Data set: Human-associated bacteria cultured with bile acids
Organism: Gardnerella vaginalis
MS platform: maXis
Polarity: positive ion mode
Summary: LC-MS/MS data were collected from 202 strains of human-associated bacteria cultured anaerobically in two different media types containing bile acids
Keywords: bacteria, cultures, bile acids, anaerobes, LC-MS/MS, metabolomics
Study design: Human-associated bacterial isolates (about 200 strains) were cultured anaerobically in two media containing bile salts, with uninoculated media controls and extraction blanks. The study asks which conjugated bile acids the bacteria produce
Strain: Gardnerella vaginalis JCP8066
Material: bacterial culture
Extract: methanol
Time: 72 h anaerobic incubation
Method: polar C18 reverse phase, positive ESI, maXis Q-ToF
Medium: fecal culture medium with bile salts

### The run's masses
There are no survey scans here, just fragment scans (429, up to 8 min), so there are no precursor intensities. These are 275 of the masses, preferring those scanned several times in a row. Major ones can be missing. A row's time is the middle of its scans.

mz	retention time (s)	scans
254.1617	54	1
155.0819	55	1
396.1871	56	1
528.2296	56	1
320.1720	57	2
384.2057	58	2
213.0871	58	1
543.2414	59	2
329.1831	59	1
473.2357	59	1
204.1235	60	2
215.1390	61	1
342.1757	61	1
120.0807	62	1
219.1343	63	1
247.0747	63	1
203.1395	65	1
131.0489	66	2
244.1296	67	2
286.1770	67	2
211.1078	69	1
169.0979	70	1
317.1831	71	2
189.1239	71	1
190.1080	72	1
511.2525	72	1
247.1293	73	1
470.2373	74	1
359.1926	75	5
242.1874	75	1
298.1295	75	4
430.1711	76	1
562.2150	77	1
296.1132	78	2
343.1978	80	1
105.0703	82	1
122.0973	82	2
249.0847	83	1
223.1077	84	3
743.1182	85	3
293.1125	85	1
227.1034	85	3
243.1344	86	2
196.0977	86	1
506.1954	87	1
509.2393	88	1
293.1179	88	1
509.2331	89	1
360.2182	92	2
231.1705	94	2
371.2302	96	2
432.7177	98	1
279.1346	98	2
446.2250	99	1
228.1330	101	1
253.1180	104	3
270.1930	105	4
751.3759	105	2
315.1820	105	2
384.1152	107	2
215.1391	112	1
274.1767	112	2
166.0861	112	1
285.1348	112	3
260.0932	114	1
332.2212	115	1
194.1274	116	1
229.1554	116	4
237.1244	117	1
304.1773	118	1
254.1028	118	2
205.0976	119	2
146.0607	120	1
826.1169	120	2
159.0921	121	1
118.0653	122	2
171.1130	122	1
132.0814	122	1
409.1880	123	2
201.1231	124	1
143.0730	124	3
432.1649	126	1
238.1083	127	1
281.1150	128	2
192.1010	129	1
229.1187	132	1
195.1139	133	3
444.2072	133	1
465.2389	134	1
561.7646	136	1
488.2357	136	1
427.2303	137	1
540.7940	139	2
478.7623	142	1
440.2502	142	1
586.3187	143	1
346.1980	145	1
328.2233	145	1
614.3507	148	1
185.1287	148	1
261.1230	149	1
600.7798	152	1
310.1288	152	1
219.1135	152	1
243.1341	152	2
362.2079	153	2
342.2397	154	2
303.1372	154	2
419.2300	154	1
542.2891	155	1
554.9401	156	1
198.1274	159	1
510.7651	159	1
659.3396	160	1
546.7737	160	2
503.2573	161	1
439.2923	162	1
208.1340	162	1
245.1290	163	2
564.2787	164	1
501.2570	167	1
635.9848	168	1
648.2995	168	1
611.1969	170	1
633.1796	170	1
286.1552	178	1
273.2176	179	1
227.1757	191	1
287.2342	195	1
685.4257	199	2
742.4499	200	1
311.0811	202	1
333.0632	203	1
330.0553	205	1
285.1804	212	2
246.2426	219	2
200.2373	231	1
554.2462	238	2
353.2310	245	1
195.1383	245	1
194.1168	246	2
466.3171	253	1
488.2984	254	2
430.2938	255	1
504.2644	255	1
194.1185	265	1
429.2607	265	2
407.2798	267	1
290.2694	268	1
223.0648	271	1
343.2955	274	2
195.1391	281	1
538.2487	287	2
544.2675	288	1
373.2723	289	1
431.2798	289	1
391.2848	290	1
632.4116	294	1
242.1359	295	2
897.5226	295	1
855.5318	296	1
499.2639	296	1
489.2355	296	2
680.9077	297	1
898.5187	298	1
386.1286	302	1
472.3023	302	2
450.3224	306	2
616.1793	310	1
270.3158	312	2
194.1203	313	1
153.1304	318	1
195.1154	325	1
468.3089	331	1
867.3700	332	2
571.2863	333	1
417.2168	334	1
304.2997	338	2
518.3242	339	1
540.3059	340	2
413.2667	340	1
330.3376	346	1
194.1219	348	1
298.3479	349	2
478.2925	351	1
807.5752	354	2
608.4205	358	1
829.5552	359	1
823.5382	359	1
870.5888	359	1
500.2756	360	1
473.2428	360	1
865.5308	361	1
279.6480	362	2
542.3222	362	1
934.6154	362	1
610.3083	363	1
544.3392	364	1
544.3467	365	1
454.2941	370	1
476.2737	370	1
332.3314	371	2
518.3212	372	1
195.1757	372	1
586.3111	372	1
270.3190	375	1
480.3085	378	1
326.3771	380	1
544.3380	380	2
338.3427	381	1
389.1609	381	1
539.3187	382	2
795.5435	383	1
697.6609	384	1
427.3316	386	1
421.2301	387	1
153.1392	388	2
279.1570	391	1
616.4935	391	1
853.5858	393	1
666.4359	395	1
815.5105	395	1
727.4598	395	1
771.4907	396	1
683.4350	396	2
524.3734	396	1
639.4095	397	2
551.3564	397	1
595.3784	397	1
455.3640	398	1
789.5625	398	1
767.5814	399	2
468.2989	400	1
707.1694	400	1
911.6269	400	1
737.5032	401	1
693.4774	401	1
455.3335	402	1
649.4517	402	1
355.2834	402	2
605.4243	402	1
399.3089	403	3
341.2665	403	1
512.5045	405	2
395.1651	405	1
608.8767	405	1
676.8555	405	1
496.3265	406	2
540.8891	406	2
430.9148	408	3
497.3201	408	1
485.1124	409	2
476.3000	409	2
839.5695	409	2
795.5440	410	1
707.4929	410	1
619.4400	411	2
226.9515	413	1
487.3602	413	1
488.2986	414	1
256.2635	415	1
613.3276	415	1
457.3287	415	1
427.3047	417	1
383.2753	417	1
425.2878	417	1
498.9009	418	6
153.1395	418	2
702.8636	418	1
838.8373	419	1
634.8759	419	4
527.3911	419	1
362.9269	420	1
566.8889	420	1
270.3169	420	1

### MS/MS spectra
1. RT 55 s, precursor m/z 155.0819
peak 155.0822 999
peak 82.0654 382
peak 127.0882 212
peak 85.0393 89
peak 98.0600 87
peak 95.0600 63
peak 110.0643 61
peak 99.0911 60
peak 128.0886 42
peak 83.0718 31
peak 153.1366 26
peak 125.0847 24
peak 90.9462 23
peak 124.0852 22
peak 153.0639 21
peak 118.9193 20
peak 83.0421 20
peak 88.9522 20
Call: Likely Cyclo-prolylglycine, O=C1NCC(=O)N2CCCC12 or a close isomer (C7H10N2O2, [M+H]+). Class: Carboxylic acids and derivatives. This scan alone may not settle the call.
Peak formulas, by exact mass:
  m/z 82.0654 C5H8N+ loss of C2H3NO2
  m/z 85.0393 C3H5N2O+ loss of C4H6O
  m/z 95.0600 C5H7N2+ loss of C2H4O2
  m/z 98.0600 C5H8NO+ loss of C2H3NO
  m/z 99.0911 C5H11N2+ loss of C2O2
  m/z 155.0822 precursor

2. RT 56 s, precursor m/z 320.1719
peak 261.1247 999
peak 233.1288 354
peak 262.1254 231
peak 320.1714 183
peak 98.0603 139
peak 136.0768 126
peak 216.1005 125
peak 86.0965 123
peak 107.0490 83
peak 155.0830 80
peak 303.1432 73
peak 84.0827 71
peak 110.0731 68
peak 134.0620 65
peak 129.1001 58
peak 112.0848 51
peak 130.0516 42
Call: Tentatively N=C(N)NCCCC1NC(=O)C(Cc2ccc(O)cc2)NC1=O or a related isomer (C15H21N5O3, [M+H]+).
Peak formulas, by exact mass:
  m/z 86.0965 C5H12N+
  m/z 98.0603 C5H8NO+
  m/z 107.0490 C7H7O+
  m/z 136.0768 C8H10NO+ loss of C7H12N4O2
  m/z 216.1005 C11H12N4O+•
  m/z 233.1288 C13H17N2O2+ loss of C2H5N3O
  m/z 261.1247 C14H17N2O3+ loss of CH5N3
  m/z 320.1714 precursor

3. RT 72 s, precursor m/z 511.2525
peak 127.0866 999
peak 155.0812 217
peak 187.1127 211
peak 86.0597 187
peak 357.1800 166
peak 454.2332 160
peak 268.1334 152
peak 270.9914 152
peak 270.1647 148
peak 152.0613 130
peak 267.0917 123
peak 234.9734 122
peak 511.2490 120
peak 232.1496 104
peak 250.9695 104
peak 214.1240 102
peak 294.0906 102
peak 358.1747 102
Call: Tentatively CC(NC(=O)C1CCCN1C(=O)CNC(=O)C1CC(O)CN1C(=O)C1CCCN1C(=O)CN)C(=O)O or a related isomer (C22H34N6O8, [M+H]+). Class: Polypeptides. This scan alone may not settle the call.
Peak formulas, by exact mass:
  m/z 86.0597 C4H8NO+
  m/z 127.0866 C6H11N2O+
  m/z 155.0812 C7H11N2O2+
  m/z 187.1127 C13H15O+
  m/z 214.1240 C14H16NO+
  m/z 267.0917 C19H11N2+
  m/z 268.1334 C17H18NO2+
  m/z 454.2332 C20H32N5O7+ loss of C2H3NO
  m/z 511.2490 precursor
Chance of each structure for C22H34N6O8 [M+H]+:
  CC(NC(=O)C1CCCN1C(=O)CNC(=O)C1CC(O)CN1C(=O)C1CCCN1C(=O)CN)C(=O)O (36%)
  something else (64%)

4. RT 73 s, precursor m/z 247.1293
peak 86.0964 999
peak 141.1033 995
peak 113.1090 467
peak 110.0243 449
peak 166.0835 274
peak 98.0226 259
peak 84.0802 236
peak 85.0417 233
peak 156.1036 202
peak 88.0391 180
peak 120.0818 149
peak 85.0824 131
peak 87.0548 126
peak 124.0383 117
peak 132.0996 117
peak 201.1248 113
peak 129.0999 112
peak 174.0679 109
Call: Tentatively aspartylleucine, CC(C)CC(NC(=O)C(N)CC(=O)O)C(=O)O or a related isomer (C10H18N2O5, [M+H]+). Class: Carboxylic acids and derivatives.
Peak formulas, by exact mass:
  m/z 84.0802 C5H10N+ loss of C5H9NO5
  m/z 86.0964 C5H12N+ loss of C5H7NO5
  m/z 87.0548 C3H7N2O+ loss of C7H12O4
  m/z 88.0391 C3H6NO2+ loss of C7H13NO3
  m/z 110.0243 C5H4NO2+
  m/z 120.0818 C8H10N+
  m/z 141.1033 C7H13N2O+ loss of C3H6O4
  m/z 201.1248 C9H17N2O3+ loss of CH2O2

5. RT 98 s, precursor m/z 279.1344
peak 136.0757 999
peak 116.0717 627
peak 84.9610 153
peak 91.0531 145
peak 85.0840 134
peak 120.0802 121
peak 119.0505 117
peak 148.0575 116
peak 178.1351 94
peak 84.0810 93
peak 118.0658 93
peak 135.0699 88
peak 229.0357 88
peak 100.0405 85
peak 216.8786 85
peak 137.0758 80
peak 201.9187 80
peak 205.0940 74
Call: Tentatively tyrosyl-proline, NC(Cc1ccc(O)cc1)C(=O)N1CCCC1C(=O)O or a related isomer (C14H18N2O4, [M+H]+). Class: Carboxylic acids and derivatives.
Peak formulas, by exact mass:
  m/z 84.0810 C5H10N+ loss of C9H9NO4
  m/z 100.0405 C4H6NO2+ loss of C10H13NO2
  m/z 116.0717 C5H10NO2+ loss of C9H9NO2
  m/z 118.0658 C8H8N+ loss of C6H11NO4
  m/z 120.0802 C8H10N+ loss of C6H9NO4
  m/z 136.0757 C8H10NO+ loss of C6H9NO3
Chance of each structure for C14H18N2O4 [M+H]+:
  tyrosyl-proline, NC(Cc1ccc(O)cc1)C(=O)N1CCCC1C(=O)O (21%)
  something else (79%)

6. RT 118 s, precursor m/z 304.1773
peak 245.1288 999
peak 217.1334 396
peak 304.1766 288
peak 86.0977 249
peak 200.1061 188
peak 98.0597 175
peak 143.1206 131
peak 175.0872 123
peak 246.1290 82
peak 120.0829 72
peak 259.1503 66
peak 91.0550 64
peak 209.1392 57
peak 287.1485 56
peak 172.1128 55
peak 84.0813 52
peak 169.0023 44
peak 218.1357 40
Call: Likely N=C(N)NCCCC1NC(=O)C(Cc2ccccc2)NC1=O or a close isomer (C15H21N5O2, [M+H]+). Class: Carboxylic acids and derivatives.
Peak formulas, by exact mass:
  m/z 84.0813 C5H10N+
  m/z 91.0550 C7H7+
  m/z 98.0597 C5H8NO+
  m/z 172.1128 C12H14N+ loss of C3H8N4O2
  m/z 175.0872 C10H11N2O+ loss of C5H11N3O
  m/z 200.1061 C11H12N4+•
  m/z 209.1392 C10H17N4O+ loss of C5H5NO
  m/z 217.1334 C13H17N2O+ loss of C2H5N3O
  m/z 245.1288 C14H17N2O2+ loss of CH5N3
  m/z 304.1766 precursor

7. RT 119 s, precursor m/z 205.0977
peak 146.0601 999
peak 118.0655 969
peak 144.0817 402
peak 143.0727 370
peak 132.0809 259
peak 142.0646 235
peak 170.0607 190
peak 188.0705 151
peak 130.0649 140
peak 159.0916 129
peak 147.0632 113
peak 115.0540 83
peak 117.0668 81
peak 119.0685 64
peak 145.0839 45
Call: C11H12N2O2, seen as [M+H]+. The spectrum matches Tryptophan, C(c1c[nH]c2ccccc12)C(N)C(=O)O (MSI level 2). Stereochemistry is not determined. Belongs to Organoheterocyclic compounds > Indoles and derivatives.
Peak formulas, by exact mass:
  m/z 115.0540 C9H7+ loss of C2H6N2O2
  m/z 117.0668 C4H9N2O2+ loss of C7H4
  m/z 118.0655 C8H8N+ (*c1c[nH]c2ccccc12)
  m/z 130.0649 C9H8N+ indolylmethyl (quinolinium)
  m/z 132.0809 C9H10N+ (*Cc1c[nH]c2ccccc12)
  m/z 142.0646 C10H8N+ loss of CH5NO2
  m/z 143.0727 C10H9N+•
  m/z 144.0817 C10H10N+ loss of CH3NO2
  m/z 146.0601 C9H8NO+ loss of C2H5NO
  m/z 159.0916 C10H11N2+ tryptophan immonium
  m/z 170.0607 C11H8NO+ loss of H2O + NH3
  m/z 188.0705 C11H10NO2+ loss of NH3

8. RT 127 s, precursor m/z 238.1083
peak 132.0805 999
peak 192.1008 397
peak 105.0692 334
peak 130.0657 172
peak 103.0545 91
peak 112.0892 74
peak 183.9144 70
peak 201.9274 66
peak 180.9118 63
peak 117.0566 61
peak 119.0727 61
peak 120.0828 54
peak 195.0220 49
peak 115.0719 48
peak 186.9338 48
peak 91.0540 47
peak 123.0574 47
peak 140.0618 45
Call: Tentatively 2-[(2-methoxyacetyl)amino]-3-phenylpropanoic acid, COCC(=O)NC(Cc1ccccc1)C(=O)O or a related isomer (C12H15NO4, [M+H]+). Class: Carboxylic acids and derivatives.
Peak formulas, by exact mass:
  m/z 91.0540 C7H7+ loss of C5H9NO4
  m/z 103.0545 C8H7+ loss of C4H9NO4
  m/z 105.0692 C8H9+ loss of C4H7NO4
  m/z 130.0657 C9H8N+ loss of C3H8O4
  m/z 132.0805 C9H10N+ loss of C3H6O4
Chance of each structure for C12H15NO4 [M+H]+:
  2-[(2-methoxyacetyl)amino]-3-phenylpropanoic acid, COCC(=O)NC(Cc1ccccc1)C(=O)O (33%)
  N-lactoyl-phenylalanine, CC(O)C(=O)NC(Cc1ccccc1)C(=O)O (5%)
  something else (62%)

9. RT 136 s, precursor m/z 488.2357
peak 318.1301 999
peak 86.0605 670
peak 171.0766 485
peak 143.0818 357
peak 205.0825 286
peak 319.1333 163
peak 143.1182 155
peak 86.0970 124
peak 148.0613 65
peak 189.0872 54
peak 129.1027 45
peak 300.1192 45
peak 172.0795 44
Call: Tentatively CC(C)CC(NC(=O)CN)C(=O)N1CC(O)CC1C(=O)NCC(=O)NC(CCC(=O)O)C(=O)O or a related isomer (C20H33N5O9, [M+H]+).
Peak formulas, by exact mass:
  m/z 86.0605 C4H8NO+
  m/z 86.0970 C5H12N+
  m/z 129.1027 C6H13N2O+
  m/z 143.0818 C6H11N2O2+
  m/z 143.1182 C7H15N2O+
  m/z 171.0766 C7H11N2O3+
  m/z 189.0872 C7H13N2O4+
  m/z 205.0825 C7H13N2O5+
  m/z 300.1192 C12H18N3O6+ loss of C8H16N2O3
  m/z 318.1301 C12H20N3O7+ loss of C8H14N2O2
Chance of each structure for C20H33N5O9 [M+H]+:
  CC(C)CC(NC(=O)CN)C(=O)N1CC(O)CC1C(=O)NCC(=O)NC(CCC(=O)O)C(=O)O (41%)
  CCC(C)C(NC(=O)CN)C(=O)N1CC(O)CC1C(=O)NCC(=O)NC(CCC(=O)O)C(=O)O (in silico) (4%)
  something else (55%)

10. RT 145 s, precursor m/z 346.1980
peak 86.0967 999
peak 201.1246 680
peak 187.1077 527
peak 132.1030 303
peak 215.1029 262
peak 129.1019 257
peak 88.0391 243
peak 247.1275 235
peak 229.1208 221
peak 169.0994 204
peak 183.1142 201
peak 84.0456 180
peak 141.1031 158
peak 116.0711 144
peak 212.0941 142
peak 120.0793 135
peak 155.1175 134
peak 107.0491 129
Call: Tentatively Leu-Asp-Val, CC(C)CC(N)C(=O)NC(CC(=O)O)C(=O)NC(C(=O)O)C(C)C or a related isomer (C15H27N3O6, [M+H]+).
Peak formulas, by exact mass:
  m/z 86.0967 C5H12N+
  m/z 88.0391 C3H6NO2+
  m/z 107.0491 C7H7O+
  m/z 116.0711 C5H10NO2+
  m/z 129.1019 C6H13N2O+
  m/z 132.1030 C6H14NO2+
  m/z 141.1031 C7H13N2O+
  m/z 155.1175 C8H15N2O+ loss of C7H13NO5
  m/z 183.1142 C9H15N2O2+ loss of C6H13NO4
  m/z 187.1077 C8H15N2O3+ loss of C7H13NO3
  m/z 201.1246 C9H17N2O3+ loss of C6H11NO3
  m/z 212.0941 C13H12N2O+•
  m/z 215.1029 C9H15N2O4+ loss of C6H13NO2
  m/z 229.1208 C13H15N3O+•

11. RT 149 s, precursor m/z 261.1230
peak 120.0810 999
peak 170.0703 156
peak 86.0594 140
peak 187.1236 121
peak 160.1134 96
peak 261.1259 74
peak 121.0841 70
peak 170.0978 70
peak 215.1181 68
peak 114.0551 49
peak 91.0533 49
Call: [M+H]+ of C14H16N2O3; best candidate, uncertain: cyclo(Phe-4-Hyp), O=C1C(Cc2ccccc2)N=C(O)C2CC(O)CN12. Class: Carboxylic acids and derivatives.
Peak formulas, by exact mass:
  m/z 86.0594 C4H8NO+ loss of C10H9NO2
  m/z 114.0551 C5H8NO2+ loss of C9H9NO
  m/z 120.0810 C8H10N+ loss of C6H7NO3
  m/z 170.0978 C12H12N+ loss of C2H5NO3
  m/z 187.1236 C12H15N2+ loss of C2H2O3
  m/z 215.1181 C13H15N2O+ loss of CH2O2
  m/z 261.1259 precursor
Chance of each structure for C14H16N2O3 [M+H]+:
  cyclo(Phe-4-Hyp), O=C1C(Cc2ccccc2)N=C(O)C2CC(O)CN12 (54%)
  cyclo(-L-Phe-D-6-Hyp), O=C1C(Cc2ccccc2)N=C(O)C2(O)CCCN12 (12%)
  3S-hydroxylcyclo(S-Pro-S-Phe), O=C1NC(Cc2ccccc2)C(=O)N2C(O)CCC12 (7%)
  O=C1NC(Cc2ccccc2)C(=O)N2CCC(O)C12 (4%)
  something else (23%)

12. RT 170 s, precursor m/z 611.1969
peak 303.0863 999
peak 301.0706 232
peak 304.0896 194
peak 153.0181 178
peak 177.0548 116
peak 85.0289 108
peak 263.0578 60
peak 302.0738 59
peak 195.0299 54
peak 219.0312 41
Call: C28H34O15, seen as [M+H]+. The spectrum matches Hesperidin, COc1ccc(C2CC(=O)c3c(O)cc(OC4OC(COC5OC(C)C(O)C(O)C5O)C(O)C(O)C4O)cc3O2)cc1O (MSI level 2). Alternative with the same formula: Neohesperidin (COc1ccc(C2CC(=O)c3c(O)cc(OC4OC(CO)C(O)C(O)C4OC4OC(C)C(O)C(O)C4O)cc3O2)cc1O). (Phenylpropanoids and polyketides > Flavonoids).
Peak formulas, by exact mass:
  m/z 85.0289 C4H5O2+
  m/z 153.0181 C7H5O4+
  m/z 177.0548 C10H9O3+
  m/z 195.0299 C9H7O5+
  m/z 301.0706 C16H13O6+
  m/z 303.0863 C16H15O6+

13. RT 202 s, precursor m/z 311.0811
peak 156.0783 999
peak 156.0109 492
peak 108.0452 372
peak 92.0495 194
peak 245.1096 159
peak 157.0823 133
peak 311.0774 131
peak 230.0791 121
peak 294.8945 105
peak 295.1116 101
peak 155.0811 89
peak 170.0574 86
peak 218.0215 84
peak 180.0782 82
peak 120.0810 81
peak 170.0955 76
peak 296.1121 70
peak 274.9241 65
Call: C12H14N4O4S, [M+H]+: Sulfadimethoxine or an isomer (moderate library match). COc1cc(NS(=O)(=O)c2ccc(N)cc2)nc(OC)n1 The spectrum does not separate it from Sulfadoxine (COc1ncnc(NS(=O)(=O)c2ccc(N)cc2)c1OC). (Benzene and substituted derivatives).
Peak formulas, by exact mass:
  m/z 92.0495 C6H6N+
  m/z 108.0452 C6H6NO+
  m/z 156.0109 C6H6NO2S+ loss of C6H9N3O2
  m/z 230.0791 C11H10N4O2+•

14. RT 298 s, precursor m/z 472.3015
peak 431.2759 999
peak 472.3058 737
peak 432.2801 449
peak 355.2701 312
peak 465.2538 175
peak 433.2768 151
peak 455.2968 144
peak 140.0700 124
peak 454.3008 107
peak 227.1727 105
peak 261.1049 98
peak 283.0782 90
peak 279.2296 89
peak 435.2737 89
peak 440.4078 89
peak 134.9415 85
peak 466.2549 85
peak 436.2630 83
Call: Likely glycodeoxycholic acid, CC(CCC(=O)NCC(=O)O)C1CCC2C3CCC4CC(O)CCC4(C)C3CC(O)C12C or a close isomer (C26H43NO5, [M+Na]+). This scan alone may not settle the call.
Peak formulas, by exact mass:
  m/z 140.0700 C7H10NO2+
  m/z 279.2296 C16H32NaO2+ loss of C10H11NO3
  m/z 431.2759 C24H40NaO5+ loss of C2H3N
  m/z 472.3058 precursor
Chance of each structure for C26H43NO5 [M+Na]+:
  glycodeoxycholic acid, CC(CCC(=O)NCC(=O)O)C1CCC2C3CCC4CC(O)CCC4(C)C3CC(O)C12C (28%)
  Glycohyodeoxycholic acid, CC(CCC(=O)NCC(=O)O)C1CCC2C3CC(O)C4CC(O)CCC4(C)C3CCC12C (4%)
  CC(CCC(=O)O)C1CCC2C3CCC4CC(OC(=O)CN)CCC4(C)C3CC(O)C12C (4%)
  something else (64%)

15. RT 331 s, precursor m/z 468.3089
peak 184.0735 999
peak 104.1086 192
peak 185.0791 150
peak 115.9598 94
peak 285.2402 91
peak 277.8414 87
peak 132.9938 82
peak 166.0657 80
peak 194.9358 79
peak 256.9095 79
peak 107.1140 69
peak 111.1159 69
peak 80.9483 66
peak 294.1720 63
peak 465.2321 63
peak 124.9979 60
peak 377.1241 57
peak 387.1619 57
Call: LPC 14:0, C22H46NO7P, [M+H]+; lysophosphatidylcholine by its class-specific fragments. Branching and the place of the chain on the backbone are not determined.
Peak formulas, by exact mass:
  m/z 166.0657 C12H8N+
  m/z 184.0735 C5H15NO4P+

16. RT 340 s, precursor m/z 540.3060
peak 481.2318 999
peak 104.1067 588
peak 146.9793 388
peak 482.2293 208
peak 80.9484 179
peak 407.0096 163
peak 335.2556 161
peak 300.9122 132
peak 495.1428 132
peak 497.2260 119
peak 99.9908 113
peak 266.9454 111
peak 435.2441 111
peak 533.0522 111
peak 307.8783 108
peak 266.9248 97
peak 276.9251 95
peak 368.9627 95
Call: Tentatively the lipid LPC 18:3 (C26H48NO7P, [M+Na]+).
Peak formulas, by exact mass:
  m/z 104.1067 C5H14NO+
  m/z 335.2556 C19H36NaO3+
  m/z 481.2318 C23H39NaO7P+ loss of C3H9N
  m/z 482.2293 C22H38NNaO7P+ loss of C4H10

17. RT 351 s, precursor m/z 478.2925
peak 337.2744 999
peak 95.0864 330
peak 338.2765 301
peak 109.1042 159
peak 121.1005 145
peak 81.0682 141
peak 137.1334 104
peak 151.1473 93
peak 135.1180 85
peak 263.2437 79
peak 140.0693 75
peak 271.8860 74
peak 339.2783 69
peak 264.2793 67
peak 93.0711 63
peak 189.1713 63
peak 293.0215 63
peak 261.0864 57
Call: Lipid: LPE 18:2 (C23H44NO7P, [M+H]+).
Peak formulas, by exact mass:
  m/z 95.0864 C7H11+
  m/z 121.1005 C9H13+
  m/z 135.1180 C10H15+
  m/z 137.1334 C10H17+
  m/z 337.2744 C21H37O3+ loss of C2H8NO4P

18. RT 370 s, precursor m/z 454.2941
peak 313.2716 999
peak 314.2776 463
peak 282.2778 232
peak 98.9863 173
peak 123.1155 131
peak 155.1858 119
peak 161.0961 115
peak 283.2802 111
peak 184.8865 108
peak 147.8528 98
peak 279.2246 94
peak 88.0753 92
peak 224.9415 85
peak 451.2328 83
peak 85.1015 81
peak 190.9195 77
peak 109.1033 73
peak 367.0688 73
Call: Fragments are those of a lysophosphatidylethanolamine. Mass fits LPE 16:0, C21H44NO7P, as [M+H]+. The spectrum gives chain length, not branching or attachment site.
Peak formulas, by exact mass:
  m/z 85.1015 C6H13+
  m/z 88.0753 C4H10NO+
  m/z 161.0961 C11H13O+

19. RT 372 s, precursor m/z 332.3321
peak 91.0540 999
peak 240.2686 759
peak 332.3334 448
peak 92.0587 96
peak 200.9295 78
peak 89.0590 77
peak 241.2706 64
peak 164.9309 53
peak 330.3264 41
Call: [M]+ of C23H42N: Benzyl-dimethyl-tetradecylammonium, CCCCCCCCCCCCCC[N+](C)(C)Cc1ccccc1, or an isomer much like it. Class: Benzene and substituted derivatives.
Peak formulas, by exact mass:
  m/z 91.0540 C7H7+
  m/z 240.2686 C16H34N+ loss of C7H8

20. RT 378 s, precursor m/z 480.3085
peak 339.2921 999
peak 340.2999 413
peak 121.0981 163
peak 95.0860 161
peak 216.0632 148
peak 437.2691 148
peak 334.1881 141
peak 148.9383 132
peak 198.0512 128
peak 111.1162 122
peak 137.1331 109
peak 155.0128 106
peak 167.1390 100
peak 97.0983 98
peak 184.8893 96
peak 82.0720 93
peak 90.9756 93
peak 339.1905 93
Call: Likely the lipid LPE 18:1 (C23H46NO7P, [M+H]+).
Peak formulas, by exact mass:
  m/z 95.0860 C7H11+
  m/z 111.1162 C8H15+
  m/z 137.1331 C10H17+
  m/z 216.0632 C5H15NO6P+
  m/z 339.2921 C21H39O3+ loss of C2H8NO4P
  m/z 437.2691 C21H42O7P+ loss of C2H5N

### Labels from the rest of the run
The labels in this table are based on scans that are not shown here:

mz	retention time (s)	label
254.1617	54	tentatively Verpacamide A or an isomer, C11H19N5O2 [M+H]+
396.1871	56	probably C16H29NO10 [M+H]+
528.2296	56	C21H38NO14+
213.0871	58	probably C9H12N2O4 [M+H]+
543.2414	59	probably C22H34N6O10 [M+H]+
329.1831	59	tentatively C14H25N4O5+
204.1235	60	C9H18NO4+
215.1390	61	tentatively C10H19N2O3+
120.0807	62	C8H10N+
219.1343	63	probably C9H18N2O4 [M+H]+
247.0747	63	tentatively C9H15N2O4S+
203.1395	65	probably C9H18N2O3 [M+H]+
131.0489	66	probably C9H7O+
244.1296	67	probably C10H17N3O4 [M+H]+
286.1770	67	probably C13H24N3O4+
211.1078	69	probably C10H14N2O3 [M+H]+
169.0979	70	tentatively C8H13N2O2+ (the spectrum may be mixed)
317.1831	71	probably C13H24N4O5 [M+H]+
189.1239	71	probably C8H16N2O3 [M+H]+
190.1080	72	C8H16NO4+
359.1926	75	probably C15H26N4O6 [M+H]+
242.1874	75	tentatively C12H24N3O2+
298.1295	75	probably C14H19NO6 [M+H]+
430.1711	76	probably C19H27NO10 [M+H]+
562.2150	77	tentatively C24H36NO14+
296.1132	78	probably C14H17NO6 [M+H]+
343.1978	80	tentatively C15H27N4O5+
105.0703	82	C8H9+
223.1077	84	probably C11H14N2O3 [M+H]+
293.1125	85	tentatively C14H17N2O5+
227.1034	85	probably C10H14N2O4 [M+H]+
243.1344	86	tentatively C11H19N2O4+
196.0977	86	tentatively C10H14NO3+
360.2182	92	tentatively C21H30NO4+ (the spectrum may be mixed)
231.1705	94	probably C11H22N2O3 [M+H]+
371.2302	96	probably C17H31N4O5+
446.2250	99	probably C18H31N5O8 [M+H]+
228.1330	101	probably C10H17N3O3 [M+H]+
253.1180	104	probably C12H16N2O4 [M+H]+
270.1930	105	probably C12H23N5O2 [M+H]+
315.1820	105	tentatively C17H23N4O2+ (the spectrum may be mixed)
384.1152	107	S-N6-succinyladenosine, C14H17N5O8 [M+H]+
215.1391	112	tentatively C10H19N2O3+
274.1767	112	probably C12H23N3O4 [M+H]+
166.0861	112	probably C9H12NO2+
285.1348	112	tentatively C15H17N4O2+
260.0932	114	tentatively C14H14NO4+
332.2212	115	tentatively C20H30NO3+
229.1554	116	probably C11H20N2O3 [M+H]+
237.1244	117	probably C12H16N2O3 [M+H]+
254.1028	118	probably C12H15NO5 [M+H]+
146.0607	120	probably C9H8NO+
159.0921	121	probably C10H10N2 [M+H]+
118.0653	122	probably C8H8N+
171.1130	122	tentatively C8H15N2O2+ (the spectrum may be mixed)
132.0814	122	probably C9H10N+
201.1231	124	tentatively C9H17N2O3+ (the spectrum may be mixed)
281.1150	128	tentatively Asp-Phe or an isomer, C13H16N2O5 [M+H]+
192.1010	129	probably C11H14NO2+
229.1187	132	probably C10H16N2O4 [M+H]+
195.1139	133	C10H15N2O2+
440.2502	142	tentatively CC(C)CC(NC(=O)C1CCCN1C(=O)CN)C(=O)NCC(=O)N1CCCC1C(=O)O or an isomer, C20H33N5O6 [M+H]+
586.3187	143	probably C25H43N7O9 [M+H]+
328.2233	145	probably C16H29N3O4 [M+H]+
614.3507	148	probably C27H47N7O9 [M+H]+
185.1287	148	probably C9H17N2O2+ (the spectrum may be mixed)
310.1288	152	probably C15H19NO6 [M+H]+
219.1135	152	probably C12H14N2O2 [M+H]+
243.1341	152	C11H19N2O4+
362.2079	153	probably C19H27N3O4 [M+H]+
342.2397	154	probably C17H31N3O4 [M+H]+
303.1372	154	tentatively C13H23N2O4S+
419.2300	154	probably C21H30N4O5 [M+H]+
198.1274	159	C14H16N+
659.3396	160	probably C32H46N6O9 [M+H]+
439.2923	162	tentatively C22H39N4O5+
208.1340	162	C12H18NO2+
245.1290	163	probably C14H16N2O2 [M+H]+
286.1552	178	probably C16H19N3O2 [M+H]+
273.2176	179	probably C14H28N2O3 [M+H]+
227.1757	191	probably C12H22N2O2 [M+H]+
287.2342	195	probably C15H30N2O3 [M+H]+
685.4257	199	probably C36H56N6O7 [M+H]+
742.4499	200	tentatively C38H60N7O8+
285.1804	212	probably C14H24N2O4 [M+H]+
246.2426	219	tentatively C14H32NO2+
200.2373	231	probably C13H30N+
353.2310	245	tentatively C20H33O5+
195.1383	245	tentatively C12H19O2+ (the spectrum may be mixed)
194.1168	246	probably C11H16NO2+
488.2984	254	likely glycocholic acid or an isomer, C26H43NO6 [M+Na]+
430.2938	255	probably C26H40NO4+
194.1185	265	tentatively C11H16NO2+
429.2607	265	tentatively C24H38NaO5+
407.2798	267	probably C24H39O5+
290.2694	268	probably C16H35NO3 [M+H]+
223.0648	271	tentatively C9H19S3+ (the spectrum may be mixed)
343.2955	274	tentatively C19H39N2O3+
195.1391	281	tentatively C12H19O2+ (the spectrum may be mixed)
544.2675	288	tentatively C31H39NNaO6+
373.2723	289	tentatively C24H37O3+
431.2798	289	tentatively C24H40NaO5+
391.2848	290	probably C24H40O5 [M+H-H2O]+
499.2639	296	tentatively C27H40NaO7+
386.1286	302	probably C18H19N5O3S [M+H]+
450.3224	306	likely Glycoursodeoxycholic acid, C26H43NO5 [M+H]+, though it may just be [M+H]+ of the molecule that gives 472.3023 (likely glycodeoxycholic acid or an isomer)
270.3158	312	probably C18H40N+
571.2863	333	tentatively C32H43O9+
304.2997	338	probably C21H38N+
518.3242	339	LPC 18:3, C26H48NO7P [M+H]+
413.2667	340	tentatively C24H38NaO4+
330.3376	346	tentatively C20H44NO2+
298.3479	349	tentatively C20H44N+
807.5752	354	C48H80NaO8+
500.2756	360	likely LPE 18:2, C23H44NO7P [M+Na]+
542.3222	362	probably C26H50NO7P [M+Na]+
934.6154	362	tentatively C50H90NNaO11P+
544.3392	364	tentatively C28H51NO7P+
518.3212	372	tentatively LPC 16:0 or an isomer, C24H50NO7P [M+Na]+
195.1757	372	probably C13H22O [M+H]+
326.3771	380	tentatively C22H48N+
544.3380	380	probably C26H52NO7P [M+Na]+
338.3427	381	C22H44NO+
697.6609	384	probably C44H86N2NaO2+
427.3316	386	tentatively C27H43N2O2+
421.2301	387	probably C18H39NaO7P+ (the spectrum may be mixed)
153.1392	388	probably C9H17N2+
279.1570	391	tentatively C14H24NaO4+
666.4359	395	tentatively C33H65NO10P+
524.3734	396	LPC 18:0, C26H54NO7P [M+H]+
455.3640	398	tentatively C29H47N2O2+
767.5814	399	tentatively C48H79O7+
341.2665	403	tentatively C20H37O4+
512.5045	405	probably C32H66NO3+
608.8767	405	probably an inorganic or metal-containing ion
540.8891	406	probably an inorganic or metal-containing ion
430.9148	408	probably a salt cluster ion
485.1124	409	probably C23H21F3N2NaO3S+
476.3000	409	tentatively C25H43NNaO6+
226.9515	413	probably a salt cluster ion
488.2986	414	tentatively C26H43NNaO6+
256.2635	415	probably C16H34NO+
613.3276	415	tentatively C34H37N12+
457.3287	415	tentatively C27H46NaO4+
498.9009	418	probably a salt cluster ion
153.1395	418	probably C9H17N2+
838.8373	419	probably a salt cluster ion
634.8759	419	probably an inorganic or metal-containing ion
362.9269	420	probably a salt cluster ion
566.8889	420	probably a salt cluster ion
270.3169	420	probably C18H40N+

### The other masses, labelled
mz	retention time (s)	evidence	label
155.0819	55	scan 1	likely Cyclo-prolylglycine or an isomer, C7H10N2O2 [M+H]+
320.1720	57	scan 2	tentatively N=C(N)NCCCC1NC(=O)C(Cc2ccc(O)cc2)NC1=O or an isomer, C15H21N5O3 [M+H]+
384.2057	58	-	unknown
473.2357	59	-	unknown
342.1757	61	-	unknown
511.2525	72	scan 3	tentatively CC(NC(=O)C1CCCN1C(=O)CNC(=O)C1CC(O)CN1C(=O)C1CCCN1C(=O)CN)C(=O)O or an isomer, C22H34N6O8 [M+H]+
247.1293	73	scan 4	tentatively aspartylleucine or an isomer, C10H18N2O5 [M+H]+
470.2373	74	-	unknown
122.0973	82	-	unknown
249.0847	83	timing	probably [M+Na]+ of the molecule that gives 227.1034 (C10H14N2O4)
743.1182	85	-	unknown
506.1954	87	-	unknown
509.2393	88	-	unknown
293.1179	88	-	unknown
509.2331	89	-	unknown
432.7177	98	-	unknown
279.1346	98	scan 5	tentatively tyrosyl-proline or an isomer, C14H18N2O4 [M+H]+
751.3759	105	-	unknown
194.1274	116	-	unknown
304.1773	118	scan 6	likely N=C(N)NCCCC1NC(=O)C(Cc2ccccc2)NC1=O or an isomer, C15H21N5O2 [M+H]+
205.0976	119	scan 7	putatively Tryptophan, C11H12N2O2 [M+H]+
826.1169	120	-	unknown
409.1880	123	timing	probably [2M+H]+ of the molecule that gives 205.0976 (putatively Tryptophan)
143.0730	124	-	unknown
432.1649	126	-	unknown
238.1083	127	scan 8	tentatively 2-[(2-methoxyacetyl)amino]-3-phenylpropanoic acid or an isomer, C12H15NO4 [M+H]+
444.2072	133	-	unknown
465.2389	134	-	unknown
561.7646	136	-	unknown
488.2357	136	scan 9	tentatively CC(C)CC(NC(=O)CN)C(=O)N1CC(O)CC1C(=O)NCC(=O)NC(CCC(=O)O)C(=O)O or an isomer, C20H33N5O9 [M+H]+
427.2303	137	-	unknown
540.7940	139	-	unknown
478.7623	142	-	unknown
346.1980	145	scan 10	tentatively Leu-Asp-Val or an isomer, C15H27N3O6 [M+H]+
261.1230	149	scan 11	tentatively cyclo(Phe-4-Hyp), C14H16N2O3 [M+H]+
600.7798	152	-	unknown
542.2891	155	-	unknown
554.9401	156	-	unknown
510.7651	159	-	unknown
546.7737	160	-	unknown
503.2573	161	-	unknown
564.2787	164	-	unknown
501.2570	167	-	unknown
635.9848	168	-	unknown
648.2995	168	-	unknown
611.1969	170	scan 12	putatively Hesperidin or an isomer, C28H34O15 [M+H]+
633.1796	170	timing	probably [M+Na]+ of the molecule that gives 611.1969 (putatively Hesperidin or an isomer)
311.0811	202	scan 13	tentatively Sulfadimethoxine or an isomer, C12H14N4O4S [M+H]+, often an added standard
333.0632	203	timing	probably [M+Na]+ of the molecule that gives 311.0811 (tentatively Sulfadimethoxine or an isomer), often an added standard
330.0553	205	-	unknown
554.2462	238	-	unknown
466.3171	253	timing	probably [M+H]+ of the molecule that gives 488.2984 (likely glycocholic acid or an isomer)
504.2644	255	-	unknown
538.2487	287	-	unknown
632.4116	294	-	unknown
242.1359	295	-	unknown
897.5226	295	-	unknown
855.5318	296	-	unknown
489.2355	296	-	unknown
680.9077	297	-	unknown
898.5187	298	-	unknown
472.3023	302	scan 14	likely glycodeoxycholic acid or an isomer, C26H43NO5 [M+Na]+
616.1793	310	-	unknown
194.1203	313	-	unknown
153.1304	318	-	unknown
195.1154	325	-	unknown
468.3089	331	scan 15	LPC 14:0, C22H46NO7P [M+H]+
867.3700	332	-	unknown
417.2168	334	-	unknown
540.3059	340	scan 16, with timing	probably [M+Na]+ of the molecule that gives 518.3242 (LPC 18:3)
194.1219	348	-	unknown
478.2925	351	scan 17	LPE 18:2, C23H44NO7P [M+H]+
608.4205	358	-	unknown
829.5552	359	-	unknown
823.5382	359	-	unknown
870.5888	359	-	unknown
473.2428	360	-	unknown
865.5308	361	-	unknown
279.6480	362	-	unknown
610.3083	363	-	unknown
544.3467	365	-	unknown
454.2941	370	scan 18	LPE 16:0, C21H44NO7P [M+H]+
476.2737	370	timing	probably [M+Na]+ of the molecule that gives 454.2941 (LPE 16:0)
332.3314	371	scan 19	Benzyl-dimethyl-tetradecylammonium or an isomer, C23H42N [M]+, usually a lab contaminant
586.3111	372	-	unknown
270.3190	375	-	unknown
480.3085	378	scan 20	likely LPE 18:1, C23H46NO7P [M+H]+
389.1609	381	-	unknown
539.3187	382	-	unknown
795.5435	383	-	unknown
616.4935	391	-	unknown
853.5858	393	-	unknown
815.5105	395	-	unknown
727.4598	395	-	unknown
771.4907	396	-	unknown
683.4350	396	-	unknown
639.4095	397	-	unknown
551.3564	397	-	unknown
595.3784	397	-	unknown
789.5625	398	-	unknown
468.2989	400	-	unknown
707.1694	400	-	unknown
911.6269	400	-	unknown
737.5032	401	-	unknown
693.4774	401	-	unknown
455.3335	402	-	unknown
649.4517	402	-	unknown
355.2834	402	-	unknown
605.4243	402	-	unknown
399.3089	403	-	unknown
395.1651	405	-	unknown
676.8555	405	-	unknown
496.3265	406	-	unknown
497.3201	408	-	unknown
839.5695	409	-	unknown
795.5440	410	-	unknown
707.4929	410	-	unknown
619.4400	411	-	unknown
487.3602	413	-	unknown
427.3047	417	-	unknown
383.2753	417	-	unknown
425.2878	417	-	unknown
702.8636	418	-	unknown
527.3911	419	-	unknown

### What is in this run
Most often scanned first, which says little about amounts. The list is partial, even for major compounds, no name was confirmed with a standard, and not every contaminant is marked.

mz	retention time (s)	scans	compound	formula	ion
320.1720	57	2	tentatively N=C(N)NCCCC1NC(=O)C(Cc2ccc(O)cc2)NC1=O or an isomer	C15H21N5O3	[M+H]+
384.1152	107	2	S-N6-succinyladenosine	C14H17N5O8	[M+H]+
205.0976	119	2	putatively Tryptophan	C11H12N2O2	[M+H]+
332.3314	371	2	Benzyl-dimethyl-tetradecylammonium or an isomer, usually a lab contaminant	C23H42N	[M]+
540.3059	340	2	LPC 18:3	C26H48NO7P	probably [M+Na]+
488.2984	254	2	likely glycocholic acid or an isomer	C26H43NO6	[M+Na]+
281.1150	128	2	tentatively Asp-Phe or an isomer	C13H16N2O5	[M+H]+
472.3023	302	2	likely glycodeoxycholic acid or an isomer	C26H43NO5	[M+Na]+
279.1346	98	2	tentatively tyrosyl-proline or an isomer	C14H18N2O4	[M+H]+
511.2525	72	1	tentatively CC(NC(=O)C1CCCN1C(=O)CNC(=O)C1CC(O)CN1C(=O)C1CCCN1C(=O)CN)C(=O)O or an isomer	C22H34N6O8	[M+H]+
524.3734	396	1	LPC 18:0	C26H54NO7P	[M+H]+
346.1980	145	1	tentatively Leu-Asp-Val or an isomer	C15H27N3O6	[M+H]+
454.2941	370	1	LPE 16:0	C21H44NO7P	[M+H]+
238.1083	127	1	tentatively 2-[(2-methoxyacetyl)amino]-3-phenylpropanoic acid or an isomer	C12H15NO4	[M+H]+
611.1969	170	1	putatively Hesperidin or an isomer	C28H34O15	[M+H]+
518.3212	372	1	tentatively LPC 16:0 or an isomer	C24H50NO7P	[M+Na]+
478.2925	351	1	LPE 18:2	C23H44NO7P	[M+H]+
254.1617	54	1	tentatively Verpacamide A or an isomer	C11H19N5O2	[M+H]+
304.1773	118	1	likely N=C(N)NCCCC1NC(=O)C(Cc2ccccc2)NC1=O or an isomer	C15H21N5O2	[M+H]+
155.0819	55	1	likely Cyclo-prolylglycine or an isomer	C7H10N2O2	[M+H]+
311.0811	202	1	tentatively Sulfadimethoxine or an isomer, often an added standard	C12H14N4O4S	[M+H]+
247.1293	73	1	tentatively aspartylleucine or an isomer	C10H18N2O5	[M+H]+
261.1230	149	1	tentatively cyclo(Phe-4-Hyp)	C14H16N2O3	[M+H]+
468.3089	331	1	LPC 14:0	C22H46NO7P	[M+H]+
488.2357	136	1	tentatively CC(C)CC(NC(=O)CN)C(=O)N1CC(O)CC1C(=O)NCC(=O)NC(CCC(=O)O)C(=O)O or an isomer	C20H33N5O9	[M+H]+
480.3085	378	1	likely LPE 18:1	C23H46NO7P	[M+H]+
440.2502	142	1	tentatively CC(C)CC(NC(=O)C1CCCN1C(=O)CN)C(=O)NCC(=O)N1CCCC1C(=O)O or an isomer	C20H33N5O6	[M+H]+